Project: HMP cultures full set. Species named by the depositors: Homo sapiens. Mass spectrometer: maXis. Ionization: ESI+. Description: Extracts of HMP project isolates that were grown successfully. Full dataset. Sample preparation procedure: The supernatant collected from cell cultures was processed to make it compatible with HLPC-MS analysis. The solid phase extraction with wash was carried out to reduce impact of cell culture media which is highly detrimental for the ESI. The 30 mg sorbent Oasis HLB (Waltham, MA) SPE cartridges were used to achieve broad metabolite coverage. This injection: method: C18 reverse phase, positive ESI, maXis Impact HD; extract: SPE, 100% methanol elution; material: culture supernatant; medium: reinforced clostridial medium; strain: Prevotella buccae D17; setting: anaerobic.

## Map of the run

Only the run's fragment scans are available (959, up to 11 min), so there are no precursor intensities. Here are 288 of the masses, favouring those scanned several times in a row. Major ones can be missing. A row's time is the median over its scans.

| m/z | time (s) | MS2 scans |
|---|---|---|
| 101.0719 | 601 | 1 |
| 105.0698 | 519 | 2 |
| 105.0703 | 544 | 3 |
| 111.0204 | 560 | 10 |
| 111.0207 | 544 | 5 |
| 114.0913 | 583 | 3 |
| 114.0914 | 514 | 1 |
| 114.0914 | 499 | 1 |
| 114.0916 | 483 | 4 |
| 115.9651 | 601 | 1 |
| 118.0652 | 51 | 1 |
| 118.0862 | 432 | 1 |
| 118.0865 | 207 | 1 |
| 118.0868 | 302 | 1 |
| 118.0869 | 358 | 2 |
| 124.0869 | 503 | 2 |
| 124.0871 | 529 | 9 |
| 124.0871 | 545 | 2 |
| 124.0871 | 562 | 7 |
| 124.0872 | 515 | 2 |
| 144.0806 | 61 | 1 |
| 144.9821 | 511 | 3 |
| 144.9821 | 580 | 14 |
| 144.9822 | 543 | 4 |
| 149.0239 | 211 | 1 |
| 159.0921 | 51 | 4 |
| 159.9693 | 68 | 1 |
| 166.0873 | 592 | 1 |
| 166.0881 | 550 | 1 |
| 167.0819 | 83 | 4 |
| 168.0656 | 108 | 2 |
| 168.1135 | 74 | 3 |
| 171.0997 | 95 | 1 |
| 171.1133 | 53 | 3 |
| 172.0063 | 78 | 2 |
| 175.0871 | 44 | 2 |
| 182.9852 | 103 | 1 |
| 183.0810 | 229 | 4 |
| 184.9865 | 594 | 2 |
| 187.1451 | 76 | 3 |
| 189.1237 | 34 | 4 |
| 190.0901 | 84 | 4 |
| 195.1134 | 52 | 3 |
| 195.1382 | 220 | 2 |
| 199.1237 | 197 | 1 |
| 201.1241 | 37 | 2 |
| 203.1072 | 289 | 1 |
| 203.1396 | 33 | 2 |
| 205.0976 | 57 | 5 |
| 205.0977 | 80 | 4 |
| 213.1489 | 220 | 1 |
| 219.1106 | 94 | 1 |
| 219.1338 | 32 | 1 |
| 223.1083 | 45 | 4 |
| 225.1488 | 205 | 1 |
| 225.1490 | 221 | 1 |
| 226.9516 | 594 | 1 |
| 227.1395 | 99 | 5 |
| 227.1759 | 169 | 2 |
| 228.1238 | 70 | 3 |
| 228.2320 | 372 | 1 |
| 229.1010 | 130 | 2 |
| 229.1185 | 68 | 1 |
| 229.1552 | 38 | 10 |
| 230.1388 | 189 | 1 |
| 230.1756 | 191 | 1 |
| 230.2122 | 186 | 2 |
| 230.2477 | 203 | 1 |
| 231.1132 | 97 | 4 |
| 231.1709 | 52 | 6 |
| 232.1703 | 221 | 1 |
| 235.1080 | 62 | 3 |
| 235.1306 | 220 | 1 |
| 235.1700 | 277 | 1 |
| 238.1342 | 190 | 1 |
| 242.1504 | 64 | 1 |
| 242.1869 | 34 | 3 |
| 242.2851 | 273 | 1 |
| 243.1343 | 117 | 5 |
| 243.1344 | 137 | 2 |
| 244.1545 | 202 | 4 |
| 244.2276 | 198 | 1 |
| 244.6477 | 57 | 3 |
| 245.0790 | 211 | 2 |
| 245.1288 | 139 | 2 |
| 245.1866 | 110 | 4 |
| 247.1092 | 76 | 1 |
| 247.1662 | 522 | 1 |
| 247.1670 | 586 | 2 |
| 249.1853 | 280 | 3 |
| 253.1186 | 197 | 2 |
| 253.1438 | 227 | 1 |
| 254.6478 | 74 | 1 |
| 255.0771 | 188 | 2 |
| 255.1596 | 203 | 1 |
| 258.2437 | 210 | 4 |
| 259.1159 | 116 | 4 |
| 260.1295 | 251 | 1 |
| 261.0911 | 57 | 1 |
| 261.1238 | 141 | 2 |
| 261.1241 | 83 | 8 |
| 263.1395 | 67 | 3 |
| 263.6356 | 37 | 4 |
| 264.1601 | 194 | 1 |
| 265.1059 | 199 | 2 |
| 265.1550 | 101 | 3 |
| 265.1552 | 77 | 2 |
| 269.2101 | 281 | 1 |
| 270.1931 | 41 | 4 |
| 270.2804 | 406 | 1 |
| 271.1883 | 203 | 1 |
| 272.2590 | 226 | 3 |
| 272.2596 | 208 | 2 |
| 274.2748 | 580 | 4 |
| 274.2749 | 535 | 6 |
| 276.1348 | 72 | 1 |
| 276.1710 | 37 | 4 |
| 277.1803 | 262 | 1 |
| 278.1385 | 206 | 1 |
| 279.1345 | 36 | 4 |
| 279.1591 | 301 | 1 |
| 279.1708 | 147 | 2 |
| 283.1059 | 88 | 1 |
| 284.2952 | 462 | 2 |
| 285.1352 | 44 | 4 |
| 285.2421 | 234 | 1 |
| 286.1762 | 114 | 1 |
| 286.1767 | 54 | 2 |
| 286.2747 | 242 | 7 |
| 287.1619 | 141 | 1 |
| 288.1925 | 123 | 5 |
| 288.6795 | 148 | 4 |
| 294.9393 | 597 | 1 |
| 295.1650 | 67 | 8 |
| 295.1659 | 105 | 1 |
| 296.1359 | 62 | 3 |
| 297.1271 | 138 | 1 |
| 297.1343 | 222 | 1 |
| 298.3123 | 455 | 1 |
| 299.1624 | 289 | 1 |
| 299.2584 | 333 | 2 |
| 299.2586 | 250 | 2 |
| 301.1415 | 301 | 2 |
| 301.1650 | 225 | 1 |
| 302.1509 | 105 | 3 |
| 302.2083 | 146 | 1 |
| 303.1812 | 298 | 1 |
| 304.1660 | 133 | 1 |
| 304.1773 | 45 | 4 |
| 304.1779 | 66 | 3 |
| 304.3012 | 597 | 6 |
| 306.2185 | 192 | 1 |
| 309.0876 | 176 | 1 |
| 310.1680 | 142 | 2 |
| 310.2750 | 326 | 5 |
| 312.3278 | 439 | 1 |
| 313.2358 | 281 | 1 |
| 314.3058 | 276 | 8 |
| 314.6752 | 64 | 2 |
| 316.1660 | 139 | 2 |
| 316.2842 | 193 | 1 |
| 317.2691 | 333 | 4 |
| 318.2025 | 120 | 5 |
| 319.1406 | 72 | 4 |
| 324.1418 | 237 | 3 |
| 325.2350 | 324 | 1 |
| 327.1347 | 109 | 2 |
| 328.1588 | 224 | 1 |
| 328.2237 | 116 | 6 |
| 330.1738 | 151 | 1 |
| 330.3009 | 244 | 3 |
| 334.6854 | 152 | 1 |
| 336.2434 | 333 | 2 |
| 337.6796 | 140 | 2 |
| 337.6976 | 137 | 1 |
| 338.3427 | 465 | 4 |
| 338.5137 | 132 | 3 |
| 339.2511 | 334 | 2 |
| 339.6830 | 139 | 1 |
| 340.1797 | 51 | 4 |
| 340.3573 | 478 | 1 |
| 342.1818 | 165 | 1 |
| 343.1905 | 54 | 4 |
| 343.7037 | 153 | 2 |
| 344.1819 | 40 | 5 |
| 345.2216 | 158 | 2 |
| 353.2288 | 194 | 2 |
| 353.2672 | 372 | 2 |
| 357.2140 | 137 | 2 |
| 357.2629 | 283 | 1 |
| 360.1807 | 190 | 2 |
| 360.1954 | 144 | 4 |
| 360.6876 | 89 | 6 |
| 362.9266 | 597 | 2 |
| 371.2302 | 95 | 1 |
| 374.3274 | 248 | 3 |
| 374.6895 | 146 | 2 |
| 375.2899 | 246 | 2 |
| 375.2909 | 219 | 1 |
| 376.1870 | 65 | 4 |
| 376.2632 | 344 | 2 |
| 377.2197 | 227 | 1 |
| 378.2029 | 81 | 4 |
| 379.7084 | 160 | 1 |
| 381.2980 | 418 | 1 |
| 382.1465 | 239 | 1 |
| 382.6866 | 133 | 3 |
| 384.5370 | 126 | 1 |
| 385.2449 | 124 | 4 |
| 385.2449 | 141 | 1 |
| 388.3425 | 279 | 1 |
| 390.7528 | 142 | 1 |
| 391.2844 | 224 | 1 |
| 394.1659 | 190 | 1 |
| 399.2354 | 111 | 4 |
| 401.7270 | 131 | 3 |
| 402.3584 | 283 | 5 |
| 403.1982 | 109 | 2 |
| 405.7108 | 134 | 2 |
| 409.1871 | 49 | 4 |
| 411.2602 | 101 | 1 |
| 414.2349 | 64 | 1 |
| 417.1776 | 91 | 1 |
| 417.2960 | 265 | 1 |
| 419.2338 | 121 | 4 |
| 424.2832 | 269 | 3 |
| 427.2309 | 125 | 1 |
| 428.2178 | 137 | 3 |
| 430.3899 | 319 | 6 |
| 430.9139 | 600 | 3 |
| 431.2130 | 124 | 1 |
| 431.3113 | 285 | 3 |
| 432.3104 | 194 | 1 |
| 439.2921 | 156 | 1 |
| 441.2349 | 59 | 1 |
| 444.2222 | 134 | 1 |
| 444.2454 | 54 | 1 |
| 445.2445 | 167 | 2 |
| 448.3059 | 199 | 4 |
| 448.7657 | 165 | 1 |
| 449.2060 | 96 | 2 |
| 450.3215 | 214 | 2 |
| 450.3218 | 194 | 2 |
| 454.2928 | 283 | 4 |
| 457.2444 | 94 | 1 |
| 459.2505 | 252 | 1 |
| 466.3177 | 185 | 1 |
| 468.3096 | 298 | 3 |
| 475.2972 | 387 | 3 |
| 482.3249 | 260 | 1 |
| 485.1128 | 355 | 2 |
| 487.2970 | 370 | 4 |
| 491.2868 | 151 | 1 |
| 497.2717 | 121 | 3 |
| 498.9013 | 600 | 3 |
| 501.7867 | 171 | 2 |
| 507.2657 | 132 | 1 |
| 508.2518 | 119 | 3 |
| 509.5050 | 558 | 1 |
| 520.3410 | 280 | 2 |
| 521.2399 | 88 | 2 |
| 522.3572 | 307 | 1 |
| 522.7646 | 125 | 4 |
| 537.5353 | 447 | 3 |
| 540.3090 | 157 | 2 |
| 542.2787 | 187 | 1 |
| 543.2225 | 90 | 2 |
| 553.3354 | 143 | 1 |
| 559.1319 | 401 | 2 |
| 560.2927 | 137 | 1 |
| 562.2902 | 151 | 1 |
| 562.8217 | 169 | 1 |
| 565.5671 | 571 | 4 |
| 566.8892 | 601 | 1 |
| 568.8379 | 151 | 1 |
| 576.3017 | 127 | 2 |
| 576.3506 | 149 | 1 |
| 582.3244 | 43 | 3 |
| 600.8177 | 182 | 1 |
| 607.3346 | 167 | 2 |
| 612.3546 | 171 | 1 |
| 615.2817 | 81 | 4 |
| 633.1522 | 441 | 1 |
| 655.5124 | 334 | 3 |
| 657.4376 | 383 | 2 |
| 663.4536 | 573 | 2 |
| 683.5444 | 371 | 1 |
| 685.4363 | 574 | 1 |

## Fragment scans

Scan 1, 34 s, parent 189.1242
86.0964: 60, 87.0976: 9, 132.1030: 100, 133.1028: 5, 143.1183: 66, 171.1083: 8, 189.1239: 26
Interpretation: Level 2: Gly-Leu | C8H16N2O3 | [M+H]+ | CC(C)CC(NC(=O)CN)C(=O)O Isomers are not excluded. Belongs to Organic acids and derivatives / Carboxylic acids and derivatives.
Annotated peaks: 86.0964 C5H12N+; 143.1183 C7H15N2O+; 189.1239 precursor

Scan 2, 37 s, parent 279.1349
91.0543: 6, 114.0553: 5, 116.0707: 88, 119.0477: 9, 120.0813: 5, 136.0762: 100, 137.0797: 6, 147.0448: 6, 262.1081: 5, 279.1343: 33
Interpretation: [M+H]+ of tyrosyl-proline (C14H18N2O4); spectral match. NC(Cc1ccc(O)cc1)C(=O)N1CCCC1C(=O)O. Belongs to Organic acids and derivatives / Carboxylic acids and derivatives.
Annotated peaks: 91.0543 C7H7+ benzyl/tropylium; 114.0553 C5H8NO2+ (piece *N1CCCC1C(=O)O); 116.0707 C5H10NO2+ (piece *N1CCCC1C(=O)O); 119.0477 C8H7O+; 120.0813 C8H10N+ phenylalanine immonium; 136.0762 C8H10NO+ tyrosine immonium; 147.0448 C9H7O2+; 262.1081 C14H16NO4+; 279.1343 precursor

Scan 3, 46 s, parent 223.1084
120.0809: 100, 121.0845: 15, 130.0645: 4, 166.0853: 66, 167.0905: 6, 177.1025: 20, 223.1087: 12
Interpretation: Putatively Glycyl-L-phenylalanine (C11H14N2O3, [M+H]+): NCC(=O)NC(Cc1ccccc1)C(=O)O.
Annotated peaks: 120.0809 C8H10N+ phenylalanine immonium; 166.0853 C9H12NO2+ (piece *NC(Cc1ccccc1)C(=O)O); 177.1025 C10H13N2O+; 223.1087 precursor

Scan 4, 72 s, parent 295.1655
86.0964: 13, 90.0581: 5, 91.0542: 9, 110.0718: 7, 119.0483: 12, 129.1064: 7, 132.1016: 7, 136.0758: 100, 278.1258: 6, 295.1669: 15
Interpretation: Tentative: H-Tyr-Ile-OH (C15H22N2O4, [M+H]+), CCC(C)C(NC(=O)C(N)Cc1ccc(O)cc1)C(=O)O, or a close isomer. Alternative with the same formula: H-Tyr-Leu-OH (CC(C)CC(NC(=O)C(N)Cc1ccc(O)cc1)C(=O)O).
Annotated peaks: 86.0964 C5H12N+; 91.0542 C7H7+; 119.0483 C8H7O+; 132.1016 C6H14NO2+; 136.0758 C8H10NO+; 295.1669 precursor

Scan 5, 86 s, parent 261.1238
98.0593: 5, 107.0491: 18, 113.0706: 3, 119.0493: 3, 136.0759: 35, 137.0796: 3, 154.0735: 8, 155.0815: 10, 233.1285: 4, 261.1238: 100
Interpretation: [M+H]+ of C14H16N2O3. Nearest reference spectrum cyclo(tyrosyl-prolyl), O=C1C(Cc2ccc(O)cc2)N=C(O)C2CCCN12; the fit is partial, so an isomer is as likely. Class: Organic acids and derivatives / Carboxylic acids and derivatives.
Annotated peaks: 98.0593 C5H8NO+; 107.0491 C7H7O+; 113.0706 C5H9N2O+; 119.0493 C8H7O+; 136.0759 C8H10NO+; 154.0735 C7H10N2O2+•; 155.0815 C7H11N2O2+; 233.1285 C13H17N2O2+; 261.1238 precursor

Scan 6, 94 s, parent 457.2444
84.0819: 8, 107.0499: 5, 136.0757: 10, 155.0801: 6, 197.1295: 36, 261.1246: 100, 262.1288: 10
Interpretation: Tentatively Mabetailiamide, CC(C)C1NC(=O)C2CCCN2C(=O)C(Cc2ccc(O)cc2)NC(=O)C2CCCN2C1=O or a related isomer (C24H32N4O5, [M+H]+). Class: Carboxylic acids and derivatives.
Annotated peaks: 107.0499 C7H7O+; 136.0757 C8H10NO+; 155.0801 C7H11N2O2+

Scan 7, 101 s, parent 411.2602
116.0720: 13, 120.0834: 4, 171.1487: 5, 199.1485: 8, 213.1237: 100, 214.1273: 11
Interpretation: Tentatively CC(C)C(N)C(=O)NC(C(=O)N1CCCC1C(=O)N1CCCC1C(=O)O)C(C)C or a related isomer (C20H34N4O5, [M+H]+). Class: Polypeptides. A better scan would help confirm this.
Annotated peaks: 171.1487 C9H19N2O+; 199.1485 C15H19+; 213.1237 C10H17N2O3+

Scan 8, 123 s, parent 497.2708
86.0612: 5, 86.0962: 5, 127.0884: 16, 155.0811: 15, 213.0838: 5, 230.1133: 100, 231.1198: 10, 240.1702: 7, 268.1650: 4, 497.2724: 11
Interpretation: Tentatively CCC(C)C(NC(=O)C1CCCN1C(=O)CN)C(=O)N1CCCC1C(=O)NC(CC(N)=O)C(=O)O or a related isomer (C22H36N6O7, [M+H]+). Class: Polypeptides.
Annotated peaks: 86.0962 C5H12N+; 155.0811 C7H11N2O2+; 230.1133 C9H16N3O4+; 231.1198 C7H15N6O3+; 240.1702 C12H22N3O2+; 268.1650 C13H22N3O3+; 497.2724 precursor

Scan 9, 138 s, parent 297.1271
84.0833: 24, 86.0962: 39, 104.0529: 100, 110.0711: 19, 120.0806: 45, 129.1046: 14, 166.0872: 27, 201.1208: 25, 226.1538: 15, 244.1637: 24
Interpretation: Tentatively H-Met-Phe-OH, CSCCC(N)C(=O)NC(Cc1ccccc1)C(=O)O or a related isomer (C14H20N2O3S, [M+H]+). Class: Carboxylic acids and derivatives.
Annotated peaks: 86.0962 C5H12N+; 104.0529 C4H10NS+; 120.0806 C8H10N+

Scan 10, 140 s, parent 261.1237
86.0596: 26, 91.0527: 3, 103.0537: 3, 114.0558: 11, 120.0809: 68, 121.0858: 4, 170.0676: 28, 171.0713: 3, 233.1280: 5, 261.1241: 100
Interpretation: C14H16N2O3, [M+H]+: cyclo(Phe-4-Hyp) or an isomer (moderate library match). O=C1NC(Cc2ccccc2)C(=O)N2CC(O)CC12 The isomer cyclo(-L-Phe-D-6-Hyp) (O=C1C(Cc2ccccc2)NC(=O)C2(O)CCCN12) fits about as well. Belongs to Organic acids and derivatives > Carboxylic acids and derivatives.
Annotated peaks: 103.0537 C8H7+; 114.0558 C5H8NO2+; 120.0809 C8H10N+; 170.0676 C7H10N2O3+•; 233.1280 C13H17N2O2+; 261.1241 precursor

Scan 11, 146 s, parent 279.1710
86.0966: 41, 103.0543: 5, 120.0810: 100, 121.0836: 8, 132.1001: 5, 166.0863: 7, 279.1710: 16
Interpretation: [M+H]+ of H-Phe-Leu-OH (C15H22N2O3); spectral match. CC(C)CC(NC(=O)C(N)Cc1ccccc1)C(=O)O Ambiguous: H-Leu-Phe-OH (CC(C)CC(N)C(=O)NC(Cc1ccccc1)C(=O)O) fits too.
Annotated peaks: 86.0966 C5H12N+; 103.0543 C8H7+; 120.0810 C8H10N+; 279.1710 precursor

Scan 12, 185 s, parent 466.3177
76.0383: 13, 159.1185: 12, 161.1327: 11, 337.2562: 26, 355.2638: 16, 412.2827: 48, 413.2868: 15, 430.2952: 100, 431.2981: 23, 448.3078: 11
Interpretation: Tentatively glycohyocholic acid, CC(CCC(=O)NCC(=O)O)C1CCC2C3C(O)C(O)C4CC(O)CCC4(C)C3CCC12C or a related isomer (C26H43NO6, [M+H]+). Class: Steroids and steroid derivatives.
Annotated peaks: 76.0383 C2H6NO2+; 161.1327 C12H17+; 337.2562 C17H37O6+; 355.2638 C24H35O2+; 412.2827 C26H38NO3+; 430.2952 C26H40NO4+; 448.3078 C26H42NO5+

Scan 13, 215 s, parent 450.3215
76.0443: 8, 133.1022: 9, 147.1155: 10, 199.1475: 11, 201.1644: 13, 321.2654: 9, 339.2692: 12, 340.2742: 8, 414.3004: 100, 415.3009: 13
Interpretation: Glycoursodeoxycholic acid, CC(CCC(=O)NCC(=O)O)C1CCC2C3C(O)CC4CC(O)CCC4(C)C3CCC12C or a close isomer (C26H43NO5, [M+H]+). Class: Steroids and steroid derivatives.
Possible structures for C26H43NO5 [M+H]+ (probability): Glycoursodeoxycholic acid, CC(CCC(=O)NCC(=O)O)C1CCC2C3C(O)CC4CC(O)CCC4(C)C3CCC12C: 0.46; glycodeoxycholic acid, CC(CCC(=O)NCC(=O)O)C1CCC2C3CCC4CC(O)CCC4(C)C3CC(O)C12C: 0.10; none of these: 0.44
Annotated peaks: 147.1155 C11H15+; 199.1475 C15H19+; 201.1644 C15H21+; 339.2692 C24H35O+; 414.3004 C26H40NO3+

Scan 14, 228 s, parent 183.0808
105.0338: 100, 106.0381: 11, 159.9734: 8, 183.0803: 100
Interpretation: Likely Benzophenone, O=C(c1ccccc1)c1ccccc1 (C13H10O, [M+H]+). Class: Benzene and substituted derivatives. A better scan would help confirm this.
Possible structures for C13H10O [M+H]+ (probability): Benzophenone, O=C(c1ccccc1)c1ccccc1: 0.87; none of these: 0.13
Annotated peaks: 105.0338 C7H5O+ benzoyl; 183.0803 precursor

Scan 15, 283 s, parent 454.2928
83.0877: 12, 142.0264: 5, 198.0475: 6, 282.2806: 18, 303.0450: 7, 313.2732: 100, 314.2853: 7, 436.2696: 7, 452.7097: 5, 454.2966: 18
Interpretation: LPE 16:0, C21H44NO7P, [M+H]+; lysophosphatidylethanolamine by its class-specific fragments.
Annotated peaks: 142.0264 C2H9NO4P+; 313.2732 C19H37O3+; 454.2966 precursor

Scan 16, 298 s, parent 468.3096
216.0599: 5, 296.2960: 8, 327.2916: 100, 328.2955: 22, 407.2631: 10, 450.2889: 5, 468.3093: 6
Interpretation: Lipid: LPE 17:0 (C22H46NO7P, [M+H]+).
Annotated peaks: 296.2960 C19H38NO+; 468.3093 precursor

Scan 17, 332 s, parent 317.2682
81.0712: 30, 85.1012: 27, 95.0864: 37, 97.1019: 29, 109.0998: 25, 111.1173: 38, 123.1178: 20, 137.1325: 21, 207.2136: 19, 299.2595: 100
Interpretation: Lipid MG 15:0 (C18H36O4, [M+H]+); chains and positions are not fixed.
Annotated peaks: 85.1012 C6H13+; 95.0864 C7H11+; 97.1019 C7H13+; 109.0998 C8H13+; 111.1173 C8H15+; 137.1325 C10H17+; 299.2595 C18H35O3+

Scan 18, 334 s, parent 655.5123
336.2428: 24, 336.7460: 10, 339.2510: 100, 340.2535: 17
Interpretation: Elutes with scan 17, and the two masses fit one molecule, C18H36O4, as [M+H]+ there and [2M+Na]+ here. Lipid MG 15:0 (C18H36O4, [2M+Na]+); chains and positions are not fixed. This ion alone may not settle the call.

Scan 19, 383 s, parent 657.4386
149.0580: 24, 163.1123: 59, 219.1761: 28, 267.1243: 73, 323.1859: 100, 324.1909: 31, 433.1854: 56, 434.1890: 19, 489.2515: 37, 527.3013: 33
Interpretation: Tentatively CC(C)(C)c1cc(CCC(=O)OCC(CO)(CO)COC(=O)CCc2cc(C(C)(C)C)c(O)c(C(C)(C)C)c2)cc(C(C)(C)C)c1O (C39H60O8, [M+H]+). Class: Benzene and substituted derivatives.
Possible structures for C39H60O8 [M+H]+ (probability): CC(C)(C)c1cc(CCC(=O)OCC(CO)(CO)COC(=O)CCc2cc(C(C)(C)C)c(O)c(C(C)(C)C)c2)cc(C(C)(C)C)c1O: 0.61; CC(C)(C)c1cc(CCC(=O)OCC(C)(COC(=O)CCc2cc(C(C)(C)C)c(O)c(C(C)(C)C)c2)C(O)O)cc(C(C)(C)C)c1O: 0.07; none of these: 0.32
Annotated peaks: 149.0580 C9H9O2+; 163.1123 C11H15O+; 323.1859 C18H27O5+; 433.1854 C23H29O8+; 527.3013 C31H43O7+

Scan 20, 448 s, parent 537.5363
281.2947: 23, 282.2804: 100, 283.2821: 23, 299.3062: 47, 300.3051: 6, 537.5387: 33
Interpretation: Tentatively N-[2-(hexadecanoylamino)ethyl]hexadecanamide, CCCCCCCCCCCCCCCC(=O)NCCNC(=O)CCCCCCCCCCCCCCC or a related isomer (C34H68N2O2, [M+H]+). Class: Fatty Acyls.
Annotated peaks: 281.2947 C18H37N2+; 282.2804 C18H36NO+; 299.3062 C18H39N2O+; 537.5387 precursor

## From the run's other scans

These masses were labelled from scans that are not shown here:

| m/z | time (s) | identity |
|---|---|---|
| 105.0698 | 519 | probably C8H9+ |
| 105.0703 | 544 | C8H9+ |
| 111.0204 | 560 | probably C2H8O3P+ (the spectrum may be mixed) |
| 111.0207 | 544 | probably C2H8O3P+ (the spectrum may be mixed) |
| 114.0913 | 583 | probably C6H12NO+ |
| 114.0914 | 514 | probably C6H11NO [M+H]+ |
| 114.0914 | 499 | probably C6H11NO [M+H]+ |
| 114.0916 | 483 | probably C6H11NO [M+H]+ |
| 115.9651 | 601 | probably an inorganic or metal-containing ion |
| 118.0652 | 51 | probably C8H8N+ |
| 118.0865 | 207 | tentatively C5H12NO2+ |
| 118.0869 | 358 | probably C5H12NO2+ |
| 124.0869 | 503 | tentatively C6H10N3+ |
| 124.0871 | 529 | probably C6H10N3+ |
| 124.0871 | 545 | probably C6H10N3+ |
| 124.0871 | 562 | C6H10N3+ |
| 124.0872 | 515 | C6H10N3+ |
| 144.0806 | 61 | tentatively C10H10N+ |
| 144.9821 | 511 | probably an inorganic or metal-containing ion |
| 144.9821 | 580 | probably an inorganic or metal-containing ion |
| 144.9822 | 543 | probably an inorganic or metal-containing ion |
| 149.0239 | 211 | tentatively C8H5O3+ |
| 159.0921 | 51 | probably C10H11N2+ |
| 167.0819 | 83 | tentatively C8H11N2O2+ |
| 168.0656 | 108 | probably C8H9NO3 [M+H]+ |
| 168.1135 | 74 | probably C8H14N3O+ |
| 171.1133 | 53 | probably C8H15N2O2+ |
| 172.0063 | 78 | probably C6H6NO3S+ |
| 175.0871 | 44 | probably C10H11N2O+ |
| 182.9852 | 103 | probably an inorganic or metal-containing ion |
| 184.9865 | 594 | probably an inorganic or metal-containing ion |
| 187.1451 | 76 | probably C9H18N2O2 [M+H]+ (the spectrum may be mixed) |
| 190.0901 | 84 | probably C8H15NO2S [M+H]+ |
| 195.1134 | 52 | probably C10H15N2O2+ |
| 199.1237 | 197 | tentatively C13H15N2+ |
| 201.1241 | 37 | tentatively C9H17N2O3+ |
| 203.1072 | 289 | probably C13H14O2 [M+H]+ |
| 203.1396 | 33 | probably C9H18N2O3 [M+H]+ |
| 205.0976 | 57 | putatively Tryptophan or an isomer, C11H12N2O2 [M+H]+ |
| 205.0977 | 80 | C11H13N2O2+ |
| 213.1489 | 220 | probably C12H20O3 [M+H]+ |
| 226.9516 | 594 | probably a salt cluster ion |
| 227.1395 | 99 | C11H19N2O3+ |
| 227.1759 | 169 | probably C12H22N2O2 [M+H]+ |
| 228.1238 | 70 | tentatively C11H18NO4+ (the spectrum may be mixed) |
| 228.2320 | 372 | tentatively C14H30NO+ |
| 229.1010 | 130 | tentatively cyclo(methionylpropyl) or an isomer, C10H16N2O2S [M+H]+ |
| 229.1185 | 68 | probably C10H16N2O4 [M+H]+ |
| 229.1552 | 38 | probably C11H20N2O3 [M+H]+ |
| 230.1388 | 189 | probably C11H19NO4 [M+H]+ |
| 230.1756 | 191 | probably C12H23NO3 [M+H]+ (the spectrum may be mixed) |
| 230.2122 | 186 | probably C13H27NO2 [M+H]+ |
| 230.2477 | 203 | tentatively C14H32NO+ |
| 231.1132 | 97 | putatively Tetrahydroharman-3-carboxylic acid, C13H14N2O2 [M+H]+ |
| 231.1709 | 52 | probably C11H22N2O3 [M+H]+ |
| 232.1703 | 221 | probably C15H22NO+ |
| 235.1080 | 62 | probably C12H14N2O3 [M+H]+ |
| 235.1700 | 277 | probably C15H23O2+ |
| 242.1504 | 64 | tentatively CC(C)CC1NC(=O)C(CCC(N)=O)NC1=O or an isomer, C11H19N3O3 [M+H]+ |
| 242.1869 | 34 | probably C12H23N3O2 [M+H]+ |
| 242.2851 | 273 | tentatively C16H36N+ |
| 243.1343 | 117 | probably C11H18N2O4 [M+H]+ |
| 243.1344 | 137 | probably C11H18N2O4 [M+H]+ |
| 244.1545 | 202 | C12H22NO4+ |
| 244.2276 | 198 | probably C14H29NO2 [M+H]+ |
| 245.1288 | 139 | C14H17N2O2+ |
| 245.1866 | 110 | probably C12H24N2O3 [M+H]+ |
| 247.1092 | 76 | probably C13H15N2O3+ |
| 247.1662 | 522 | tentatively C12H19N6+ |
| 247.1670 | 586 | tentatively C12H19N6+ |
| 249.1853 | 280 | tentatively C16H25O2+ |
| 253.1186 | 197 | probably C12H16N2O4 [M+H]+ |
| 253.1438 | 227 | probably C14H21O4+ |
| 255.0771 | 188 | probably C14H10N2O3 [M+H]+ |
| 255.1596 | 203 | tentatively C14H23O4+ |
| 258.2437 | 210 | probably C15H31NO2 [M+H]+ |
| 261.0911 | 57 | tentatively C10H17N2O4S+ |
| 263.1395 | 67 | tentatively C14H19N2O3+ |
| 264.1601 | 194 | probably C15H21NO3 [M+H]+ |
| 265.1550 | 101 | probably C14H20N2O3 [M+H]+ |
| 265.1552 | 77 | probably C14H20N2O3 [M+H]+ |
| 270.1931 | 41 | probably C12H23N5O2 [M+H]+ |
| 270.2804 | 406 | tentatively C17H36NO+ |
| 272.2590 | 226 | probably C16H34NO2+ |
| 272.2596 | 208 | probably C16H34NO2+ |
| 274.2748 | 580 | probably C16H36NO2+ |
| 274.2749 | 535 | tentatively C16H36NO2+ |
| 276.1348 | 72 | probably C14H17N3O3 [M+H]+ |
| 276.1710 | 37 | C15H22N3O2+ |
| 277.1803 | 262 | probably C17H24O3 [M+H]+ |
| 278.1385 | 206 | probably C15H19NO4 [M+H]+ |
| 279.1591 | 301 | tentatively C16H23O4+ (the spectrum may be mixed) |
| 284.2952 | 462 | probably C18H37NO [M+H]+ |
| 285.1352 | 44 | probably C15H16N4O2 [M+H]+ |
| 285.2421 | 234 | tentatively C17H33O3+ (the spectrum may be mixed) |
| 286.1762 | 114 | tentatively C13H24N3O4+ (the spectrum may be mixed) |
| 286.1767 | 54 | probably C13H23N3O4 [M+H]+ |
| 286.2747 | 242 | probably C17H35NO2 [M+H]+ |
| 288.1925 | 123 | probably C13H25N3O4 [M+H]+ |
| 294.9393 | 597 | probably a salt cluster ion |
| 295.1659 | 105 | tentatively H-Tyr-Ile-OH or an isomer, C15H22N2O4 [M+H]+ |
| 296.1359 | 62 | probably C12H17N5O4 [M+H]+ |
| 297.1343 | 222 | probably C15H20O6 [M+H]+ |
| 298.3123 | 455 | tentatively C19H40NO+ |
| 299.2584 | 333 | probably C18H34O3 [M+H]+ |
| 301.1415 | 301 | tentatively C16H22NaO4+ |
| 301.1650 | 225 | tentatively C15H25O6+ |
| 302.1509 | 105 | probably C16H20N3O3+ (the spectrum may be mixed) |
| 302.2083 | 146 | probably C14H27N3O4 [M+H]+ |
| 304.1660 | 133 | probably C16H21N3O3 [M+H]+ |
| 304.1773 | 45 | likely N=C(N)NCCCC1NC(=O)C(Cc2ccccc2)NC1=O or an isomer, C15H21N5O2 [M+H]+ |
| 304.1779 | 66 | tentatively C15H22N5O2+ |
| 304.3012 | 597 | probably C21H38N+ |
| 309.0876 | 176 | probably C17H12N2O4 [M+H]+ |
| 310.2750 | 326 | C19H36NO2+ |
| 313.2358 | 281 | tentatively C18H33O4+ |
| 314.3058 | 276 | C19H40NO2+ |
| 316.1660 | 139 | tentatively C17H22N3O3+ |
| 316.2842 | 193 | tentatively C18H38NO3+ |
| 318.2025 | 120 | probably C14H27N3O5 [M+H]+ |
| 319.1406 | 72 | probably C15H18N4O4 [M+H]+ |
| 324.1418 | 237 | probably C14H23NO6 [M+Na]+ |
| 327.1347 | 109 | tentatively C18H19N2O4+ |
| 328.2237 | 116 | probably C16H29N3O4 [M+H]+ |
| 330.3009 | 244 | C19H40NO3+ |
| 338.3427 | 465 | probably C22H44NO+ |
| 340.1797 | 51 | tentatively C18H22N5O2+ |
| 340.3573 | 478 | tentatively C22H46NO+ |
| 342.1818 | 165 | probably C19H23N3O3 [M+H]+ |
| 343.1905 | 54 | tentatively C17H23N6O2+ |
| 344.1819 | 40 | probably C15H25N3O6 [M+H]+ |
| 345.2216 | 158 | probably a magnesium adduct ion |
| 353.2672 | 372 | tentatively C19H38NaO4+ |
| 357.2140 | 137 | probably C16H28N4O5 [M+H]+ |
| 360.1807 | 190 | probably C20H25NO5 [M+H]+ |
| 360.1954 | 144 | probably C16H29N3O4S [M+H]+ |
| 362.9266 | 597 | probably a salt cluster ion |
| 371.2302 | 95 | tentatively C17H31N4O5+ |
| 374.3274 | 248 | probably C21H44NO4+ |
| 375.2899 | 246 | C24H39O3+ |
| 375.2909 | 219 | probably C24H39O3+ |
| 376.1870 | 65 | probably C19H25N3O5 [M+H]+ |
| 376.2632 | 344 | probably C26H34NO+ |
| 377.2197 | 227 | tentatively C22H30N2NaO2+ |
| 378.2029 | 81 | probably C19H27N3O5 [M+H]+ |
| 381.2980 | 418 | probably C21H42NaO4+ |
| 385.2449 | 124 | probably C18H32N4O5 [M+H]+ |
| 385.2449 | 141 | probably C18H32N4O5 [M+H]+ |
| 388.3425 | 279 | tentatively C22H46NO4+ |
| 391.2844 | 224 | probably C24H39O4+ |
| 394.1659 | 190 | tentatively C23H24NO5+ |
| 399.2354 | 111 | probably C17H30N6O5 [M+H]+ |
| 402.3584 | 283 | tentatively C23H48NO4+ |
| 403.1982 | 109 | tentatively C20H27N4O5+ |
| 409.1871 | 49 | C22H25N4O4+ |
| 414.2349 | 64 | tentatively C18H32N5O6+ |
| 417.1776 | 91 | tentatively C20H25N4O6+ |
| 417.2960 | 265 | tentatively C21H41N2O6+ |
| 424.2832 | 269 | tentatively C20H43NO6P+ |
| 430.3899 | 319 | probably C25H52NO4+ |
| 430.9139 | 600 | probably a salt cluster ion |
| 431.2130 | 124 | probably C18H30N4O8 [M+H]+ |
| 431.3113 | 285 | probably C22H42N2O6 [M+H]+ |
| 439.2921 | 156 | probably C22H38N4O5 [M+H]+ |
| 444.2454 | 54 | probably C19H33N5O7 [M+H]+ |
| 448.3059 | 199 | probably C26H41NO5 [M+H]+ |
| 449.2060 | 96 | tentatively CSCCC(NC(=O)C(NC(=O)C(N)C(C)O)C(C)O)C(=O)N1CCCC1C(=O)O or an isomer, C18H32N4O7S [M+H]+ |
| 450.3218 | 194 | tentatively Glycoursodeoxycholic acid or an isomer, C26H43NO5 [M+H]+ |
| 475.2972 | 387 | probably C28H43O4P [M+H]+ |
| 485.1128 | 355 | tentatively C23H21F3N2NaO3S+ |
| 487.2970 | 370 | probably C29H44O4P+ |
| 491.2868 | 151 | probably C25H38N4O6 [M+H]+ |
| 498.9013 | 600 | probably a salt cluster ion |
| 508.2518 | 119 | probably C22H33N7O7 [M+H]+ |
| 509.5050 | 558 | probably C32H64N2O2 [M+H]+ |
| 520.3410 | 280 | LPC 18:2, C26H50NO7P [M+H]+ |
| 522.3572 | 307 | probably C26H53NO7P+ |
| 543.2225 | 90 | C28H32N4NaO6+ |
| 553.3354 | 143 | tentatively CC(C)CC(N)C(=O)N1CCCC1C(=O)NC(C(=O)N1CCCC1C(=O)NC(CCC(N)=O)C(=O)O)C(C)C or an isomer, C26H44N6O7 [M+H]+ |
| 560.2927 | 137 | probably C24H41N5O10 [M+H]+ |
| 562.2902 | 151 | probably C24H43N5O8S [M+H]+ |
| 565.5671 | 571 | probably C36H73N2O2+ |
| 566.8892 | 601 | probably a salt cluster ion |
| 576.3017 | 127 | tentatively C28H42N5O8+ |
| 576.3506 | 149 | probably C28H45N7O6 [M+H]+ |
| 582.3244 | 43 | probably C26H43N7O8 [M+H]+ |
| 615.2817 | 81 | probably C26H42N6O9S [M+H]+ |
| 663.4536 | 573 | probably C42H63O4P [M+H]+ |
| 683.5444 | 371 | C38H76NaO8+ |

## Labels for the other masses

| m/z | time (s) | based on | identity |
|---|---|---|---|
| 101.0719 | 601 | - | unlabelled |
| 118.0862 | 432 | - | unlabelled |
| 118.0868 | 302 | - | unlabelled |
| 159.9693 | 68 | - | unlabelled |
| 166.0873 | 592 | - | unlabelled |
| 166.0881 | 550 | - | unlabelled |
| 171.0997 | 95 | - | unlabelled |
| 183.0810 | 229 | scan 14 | likely Benzophenone, C13H10O [M+H]+, usually a lab contaminant |
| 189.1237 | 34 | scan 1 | putatively Gly-Leu or an isomer, C8H16N2O3 [M+H]+ |
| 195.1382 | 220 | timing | probably [M+H-H2O]+ of the molecule that gives 213.1489 (C12H20O3) |
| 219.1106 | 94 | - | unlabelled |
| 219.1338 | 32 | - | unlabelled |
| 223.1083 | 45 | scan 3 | putatively Glycyl-L-phenylalanine, C11H14N2O3 [M+H]+ |
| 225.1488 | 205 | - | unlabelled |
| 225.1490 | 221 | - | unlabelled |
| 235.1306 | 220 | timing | probably [M+Na]+ of the molecule that gives 213.1489 (C12H20O3) |
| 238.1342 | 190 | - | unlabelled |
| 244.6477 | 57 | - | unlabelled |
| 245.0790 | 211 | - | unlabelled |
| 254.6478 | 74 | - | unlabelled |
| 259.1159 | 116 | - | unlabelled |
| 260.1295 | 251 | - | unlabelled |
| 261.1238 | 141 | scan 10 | tentatively cyclo(Phe-4-Hyp) or an isomer, C14H16N2O3 [M+H]+ |
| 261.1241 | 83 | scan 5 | tentatively cyclo(tyrosyl-prolyl) or an isomer, C14H16N2O3 [M+H]+ |
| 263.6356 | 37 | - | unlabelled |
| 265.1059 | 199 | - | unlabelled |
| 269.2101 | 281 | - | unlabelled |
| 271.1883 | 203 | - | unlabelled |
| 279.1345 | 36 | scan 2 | putatively tyrosyl-proline, C14H18N2O4 [M+H]+ |
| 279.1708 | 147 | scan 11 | putatively H-Phe-Leu-OH or an isomer, C15H22N2O3 [M+H]+ |
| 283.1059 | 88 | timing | probably [M+Na]+ of the molecule that gives 261.1241 (tentatively cyclo(tyrosyl-prolyl) or an isomer) |
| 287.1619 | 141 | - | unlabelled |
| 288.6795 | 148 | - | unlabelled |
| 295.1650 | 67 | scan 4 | tentatively H-Tyr-Ile-OH or an isomer, C15H22N2O4 [M+H]+ |
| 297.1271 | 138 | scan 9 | tentatively H-Met-Phe-OH or an isomer, C14H20N2O3S [M+H]+ |
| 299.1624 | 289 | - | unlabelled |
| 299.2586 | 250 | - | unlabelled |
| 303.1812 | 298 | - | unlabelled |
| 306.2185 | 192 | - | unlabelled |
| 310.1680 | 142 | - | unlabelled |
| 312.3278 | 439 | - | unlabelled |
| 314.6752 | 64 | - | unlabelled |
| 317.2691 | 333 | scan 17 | MG 15:0, C18H36O4 [M+H]+ |
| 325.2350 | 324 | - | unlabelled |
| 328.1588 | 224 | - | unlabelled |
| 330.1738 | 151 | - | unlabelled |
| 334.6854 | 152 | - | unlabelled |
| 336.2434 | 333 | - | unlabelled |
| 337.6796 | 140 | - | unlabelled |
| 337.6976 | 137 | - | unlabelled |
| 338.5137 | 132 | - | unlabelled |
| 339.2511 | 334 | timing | probably [M+Na]+ of the molecule that gives 317.2691 (MG 15:0) |
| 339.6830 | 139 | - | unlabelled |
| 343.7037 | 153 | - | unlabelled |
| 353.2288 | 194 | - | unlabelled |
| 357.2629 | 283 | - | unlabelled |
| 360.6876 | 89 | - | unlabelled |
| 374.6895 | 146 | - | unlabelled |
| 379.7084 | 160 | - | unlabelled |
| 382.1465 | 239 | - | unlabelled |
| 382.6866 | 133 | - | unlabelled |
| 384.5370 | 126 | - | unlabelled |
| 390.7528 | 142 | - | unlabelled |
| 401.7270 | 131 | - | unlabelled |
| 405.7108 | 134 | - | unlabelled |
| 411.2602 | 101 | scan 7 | tentatively CC(C)C(N)C(=O)NC(C(=O)N1CCCC1C(=O)N1CCCC1C(=O)O)C(C)C or an isomer, C20H34N4O5 [M+H]+ |
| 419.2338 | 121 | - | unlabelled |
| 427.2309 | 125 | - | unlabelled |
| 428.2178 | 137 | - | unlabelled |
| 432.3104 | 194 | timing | probably [M+H-H2O]+ of the molecule that gives 450.3218 (tentatively Glycoursodeoxycholic acid or an isomer) |
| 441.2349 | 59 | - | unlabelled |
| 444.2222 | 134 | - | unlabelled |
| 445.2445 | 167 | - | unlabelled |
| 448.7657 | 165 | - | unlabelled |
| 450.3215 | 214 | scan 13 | Glycoursodeoxycholic acid or an isomer, C26H43NO5 [M+H]+ |
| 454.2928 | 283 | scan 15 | LPE 16:0, C21H44NO7P [M+H]+ |
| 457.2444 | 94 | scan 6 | tentatively Mabetailiamide or an isomer, C24H32N4O5 [M+H]+ |
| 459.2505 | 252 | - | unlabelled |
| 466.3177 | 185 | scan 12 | tentatively glycohyocholic acid or an isomer, C26H43NO6 [M+H]+ |
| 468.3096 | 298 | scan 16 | LPE 17:0, C22H46NO7P [M+H]+ |
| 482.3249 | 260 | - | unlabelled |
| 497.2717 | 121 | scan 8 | tentatively CCC(C)C(NC(=O)C1CCCN1C(=O)CN)C(=O)N1CCCC1C(=O)NC(CC(N)=O)C(=O)O or an isomer, C22H36N6O7 [M+H]+ |
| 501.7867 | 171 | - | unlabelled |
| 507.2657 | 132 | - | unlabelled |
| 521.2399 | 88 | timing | probably [2M+H]+ of the molecule that gives 261.1241 (tentatively cyclo(tyrosyl-prolyl) or an isomer) |
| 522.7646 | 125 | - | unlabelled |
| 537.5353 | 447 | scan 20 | tentatively N-[2-(hexadecanoylamino)ethyl]hexadecanamide or an isomer, C34H68N2O2 [M+H]+, usually a lab contaminant |
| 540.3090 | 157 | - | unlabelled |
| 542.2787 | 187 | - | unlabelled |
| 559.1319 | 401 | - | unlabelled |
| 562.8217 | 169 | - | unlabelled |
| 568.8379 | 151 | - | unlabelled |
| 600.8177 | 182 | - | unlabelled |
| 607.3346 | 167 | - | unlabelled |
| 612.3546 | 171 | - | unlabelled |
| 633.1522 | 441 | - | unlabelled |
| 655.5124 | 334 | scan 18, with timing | probably [2M+Na]+ of the molecule that gives 317.2691 (MG 15:0) |
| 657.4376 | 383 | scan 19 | tentatively CC(C)(C)c1cc(CCC(=O)OCC(CO)(CO)COC(=O)CCc2cc(C(C)(C)C)c(O)c(C(C)(C)C)c2)cc(C(C)(C)C)c1O, C39H60O8 [M+H]+, usually a lab contaminant |
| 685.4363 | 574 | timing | probably [M+Na]+ of the molecule that gives 663.4536 (C42H63O4P) |

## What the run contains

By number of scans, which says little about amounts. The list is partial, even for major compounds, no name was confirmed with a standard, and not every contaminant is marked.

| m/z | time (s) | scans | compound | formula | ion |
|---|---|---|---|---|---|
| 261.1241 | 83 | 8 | tentatively cyclo(tyrosyl-prolyl) or an isomer | C14H16N2O3 | [M+H]+ |
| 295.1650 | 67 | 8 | tentatively H-Tyr-Ile-OH or an isomer | C15H22N2O4 | [M+H]+ |
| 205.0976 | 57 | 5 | putatively Tryptophan or an isomer | C11H12N2O2 | [M+H]+ |
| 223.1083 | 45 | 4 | putatively Glycyl-L-phenylalanine | C11H14N2O3 | [M+H]+ |
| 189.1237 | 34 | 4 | putatively Gly-Leu or an isomer | C8H16N2O3 | [M+H]+ |
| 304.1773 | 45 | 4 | likely N=C(N)NCCCC1NC(=O)C(Cc2ccccc2)NC1=O or an isomer | C15H21N5O2 | [M+H]+ |
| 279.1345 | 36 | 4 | putatively tyrosyl-proline | C14H18N2O4 | [M+H]+ |
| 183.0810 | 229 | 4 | likely Benzophenone, usually a lab contaminant | C13H10O | [M+H]+ |
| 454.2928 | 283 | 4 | LPE 16:0 | C21H44NO7P | [M+H]+ |
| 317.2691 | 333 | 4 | MG 15:0 | C18H36O4 | [M+H]+ |
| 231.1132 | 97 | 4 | putatively Tetrahydroharman-3-carboxylic acid | C13H14N2O2 | [M+H]+ |
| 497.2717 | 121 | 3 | tentatively CCC(C)C(NC(=O)C1CCCN1C(=O)CN)C(=O)N1CCCC1C(=O)NC(CC(N)=O)C(=O)O or an isomer | C22H36N6O7 | [M+H]+ |
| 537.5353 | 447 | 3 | tentatively N-[2-(hexadecanoylamino)ethyl]hexadecanamide or an isomer, usually a lab contaminant | C34H68N2O2 | [M+H]+ |
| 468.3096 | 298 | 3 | LPE 17:0 | C22H46NO7P | [M+H]+ |
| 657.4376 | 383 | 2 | tentatively CC(C)(C)c1cc(CCC(=O)OCC(CO)(CO)COC(=O)CCc2cc(C(C)(C)C)c(O)c(C(C)(C)C)c2)cc(C(C)(C)C)c1O, usually a lab contaminant | C39H60O8 | [M+H]+ |
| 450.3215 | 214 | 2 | Glycoursodeoxycholic acid or an isomer | C26H43NO5 | [M+H]+ |
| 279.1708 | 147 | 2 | putatively H-Phe-Leu-OH or an isomer | C15H22N2O3 | [M+H]+ |
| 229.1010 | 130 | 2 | tentatively cyclo(methionylpropyl) or an isomer | C10H16N2O2S | [M+H]+ |
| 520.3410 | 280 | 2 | LPC 18:2 | C26H50NO7P | [M+H]+ |
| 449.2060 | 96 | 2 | tentatively CSCCC(NC(=O)C(NC(=O)C(N)C(C)O)C(C)O)C(=O)N1CCCC1C(=O)O or an isomer | C18H32N4O7S | [M+H]+ |
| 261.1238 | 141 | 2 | tentatively cyclo(Phe-4-Hyp) or an isomer | C14H16N2O3 | [M+H]+ |
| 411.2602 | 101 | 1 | tentatively CC(C)C(N)C(=O)NC(C(=O)N1CCCC1C(=O)N1CCCC1C(=O)O)C(C)C or an isomer | C20H34N4O5 | [M+H]+ |
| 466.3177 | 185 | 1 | tentatively glycohyocholic acid or an isomer | C26H43NO6 | [M+H]+ |
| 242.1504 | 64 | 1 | tentatively CC(C)CC1NC(=O)C(CCC(N)=O)NC1=O or an isomer | C11H19N3O3 | [M+H]+ |
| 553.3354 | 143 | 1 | tentatively CC(C)CC(N)C(=O)N1CCCC1C(=O)NC(C(=O)N1CCCC1C(=O)NC(CCC(N)=O)C(=O)O)C(C)C or an isomer | C26H44N6O7 | [M+H]+ |
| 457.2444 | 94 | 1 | tentatively Mabetailiamide or an isomer | C24H32N4O5 | [M+H]+ |
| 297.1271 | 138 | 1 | tentatively H-Met-Phe-OH or an isomer | C14H20N2O3S | [M+H]+ |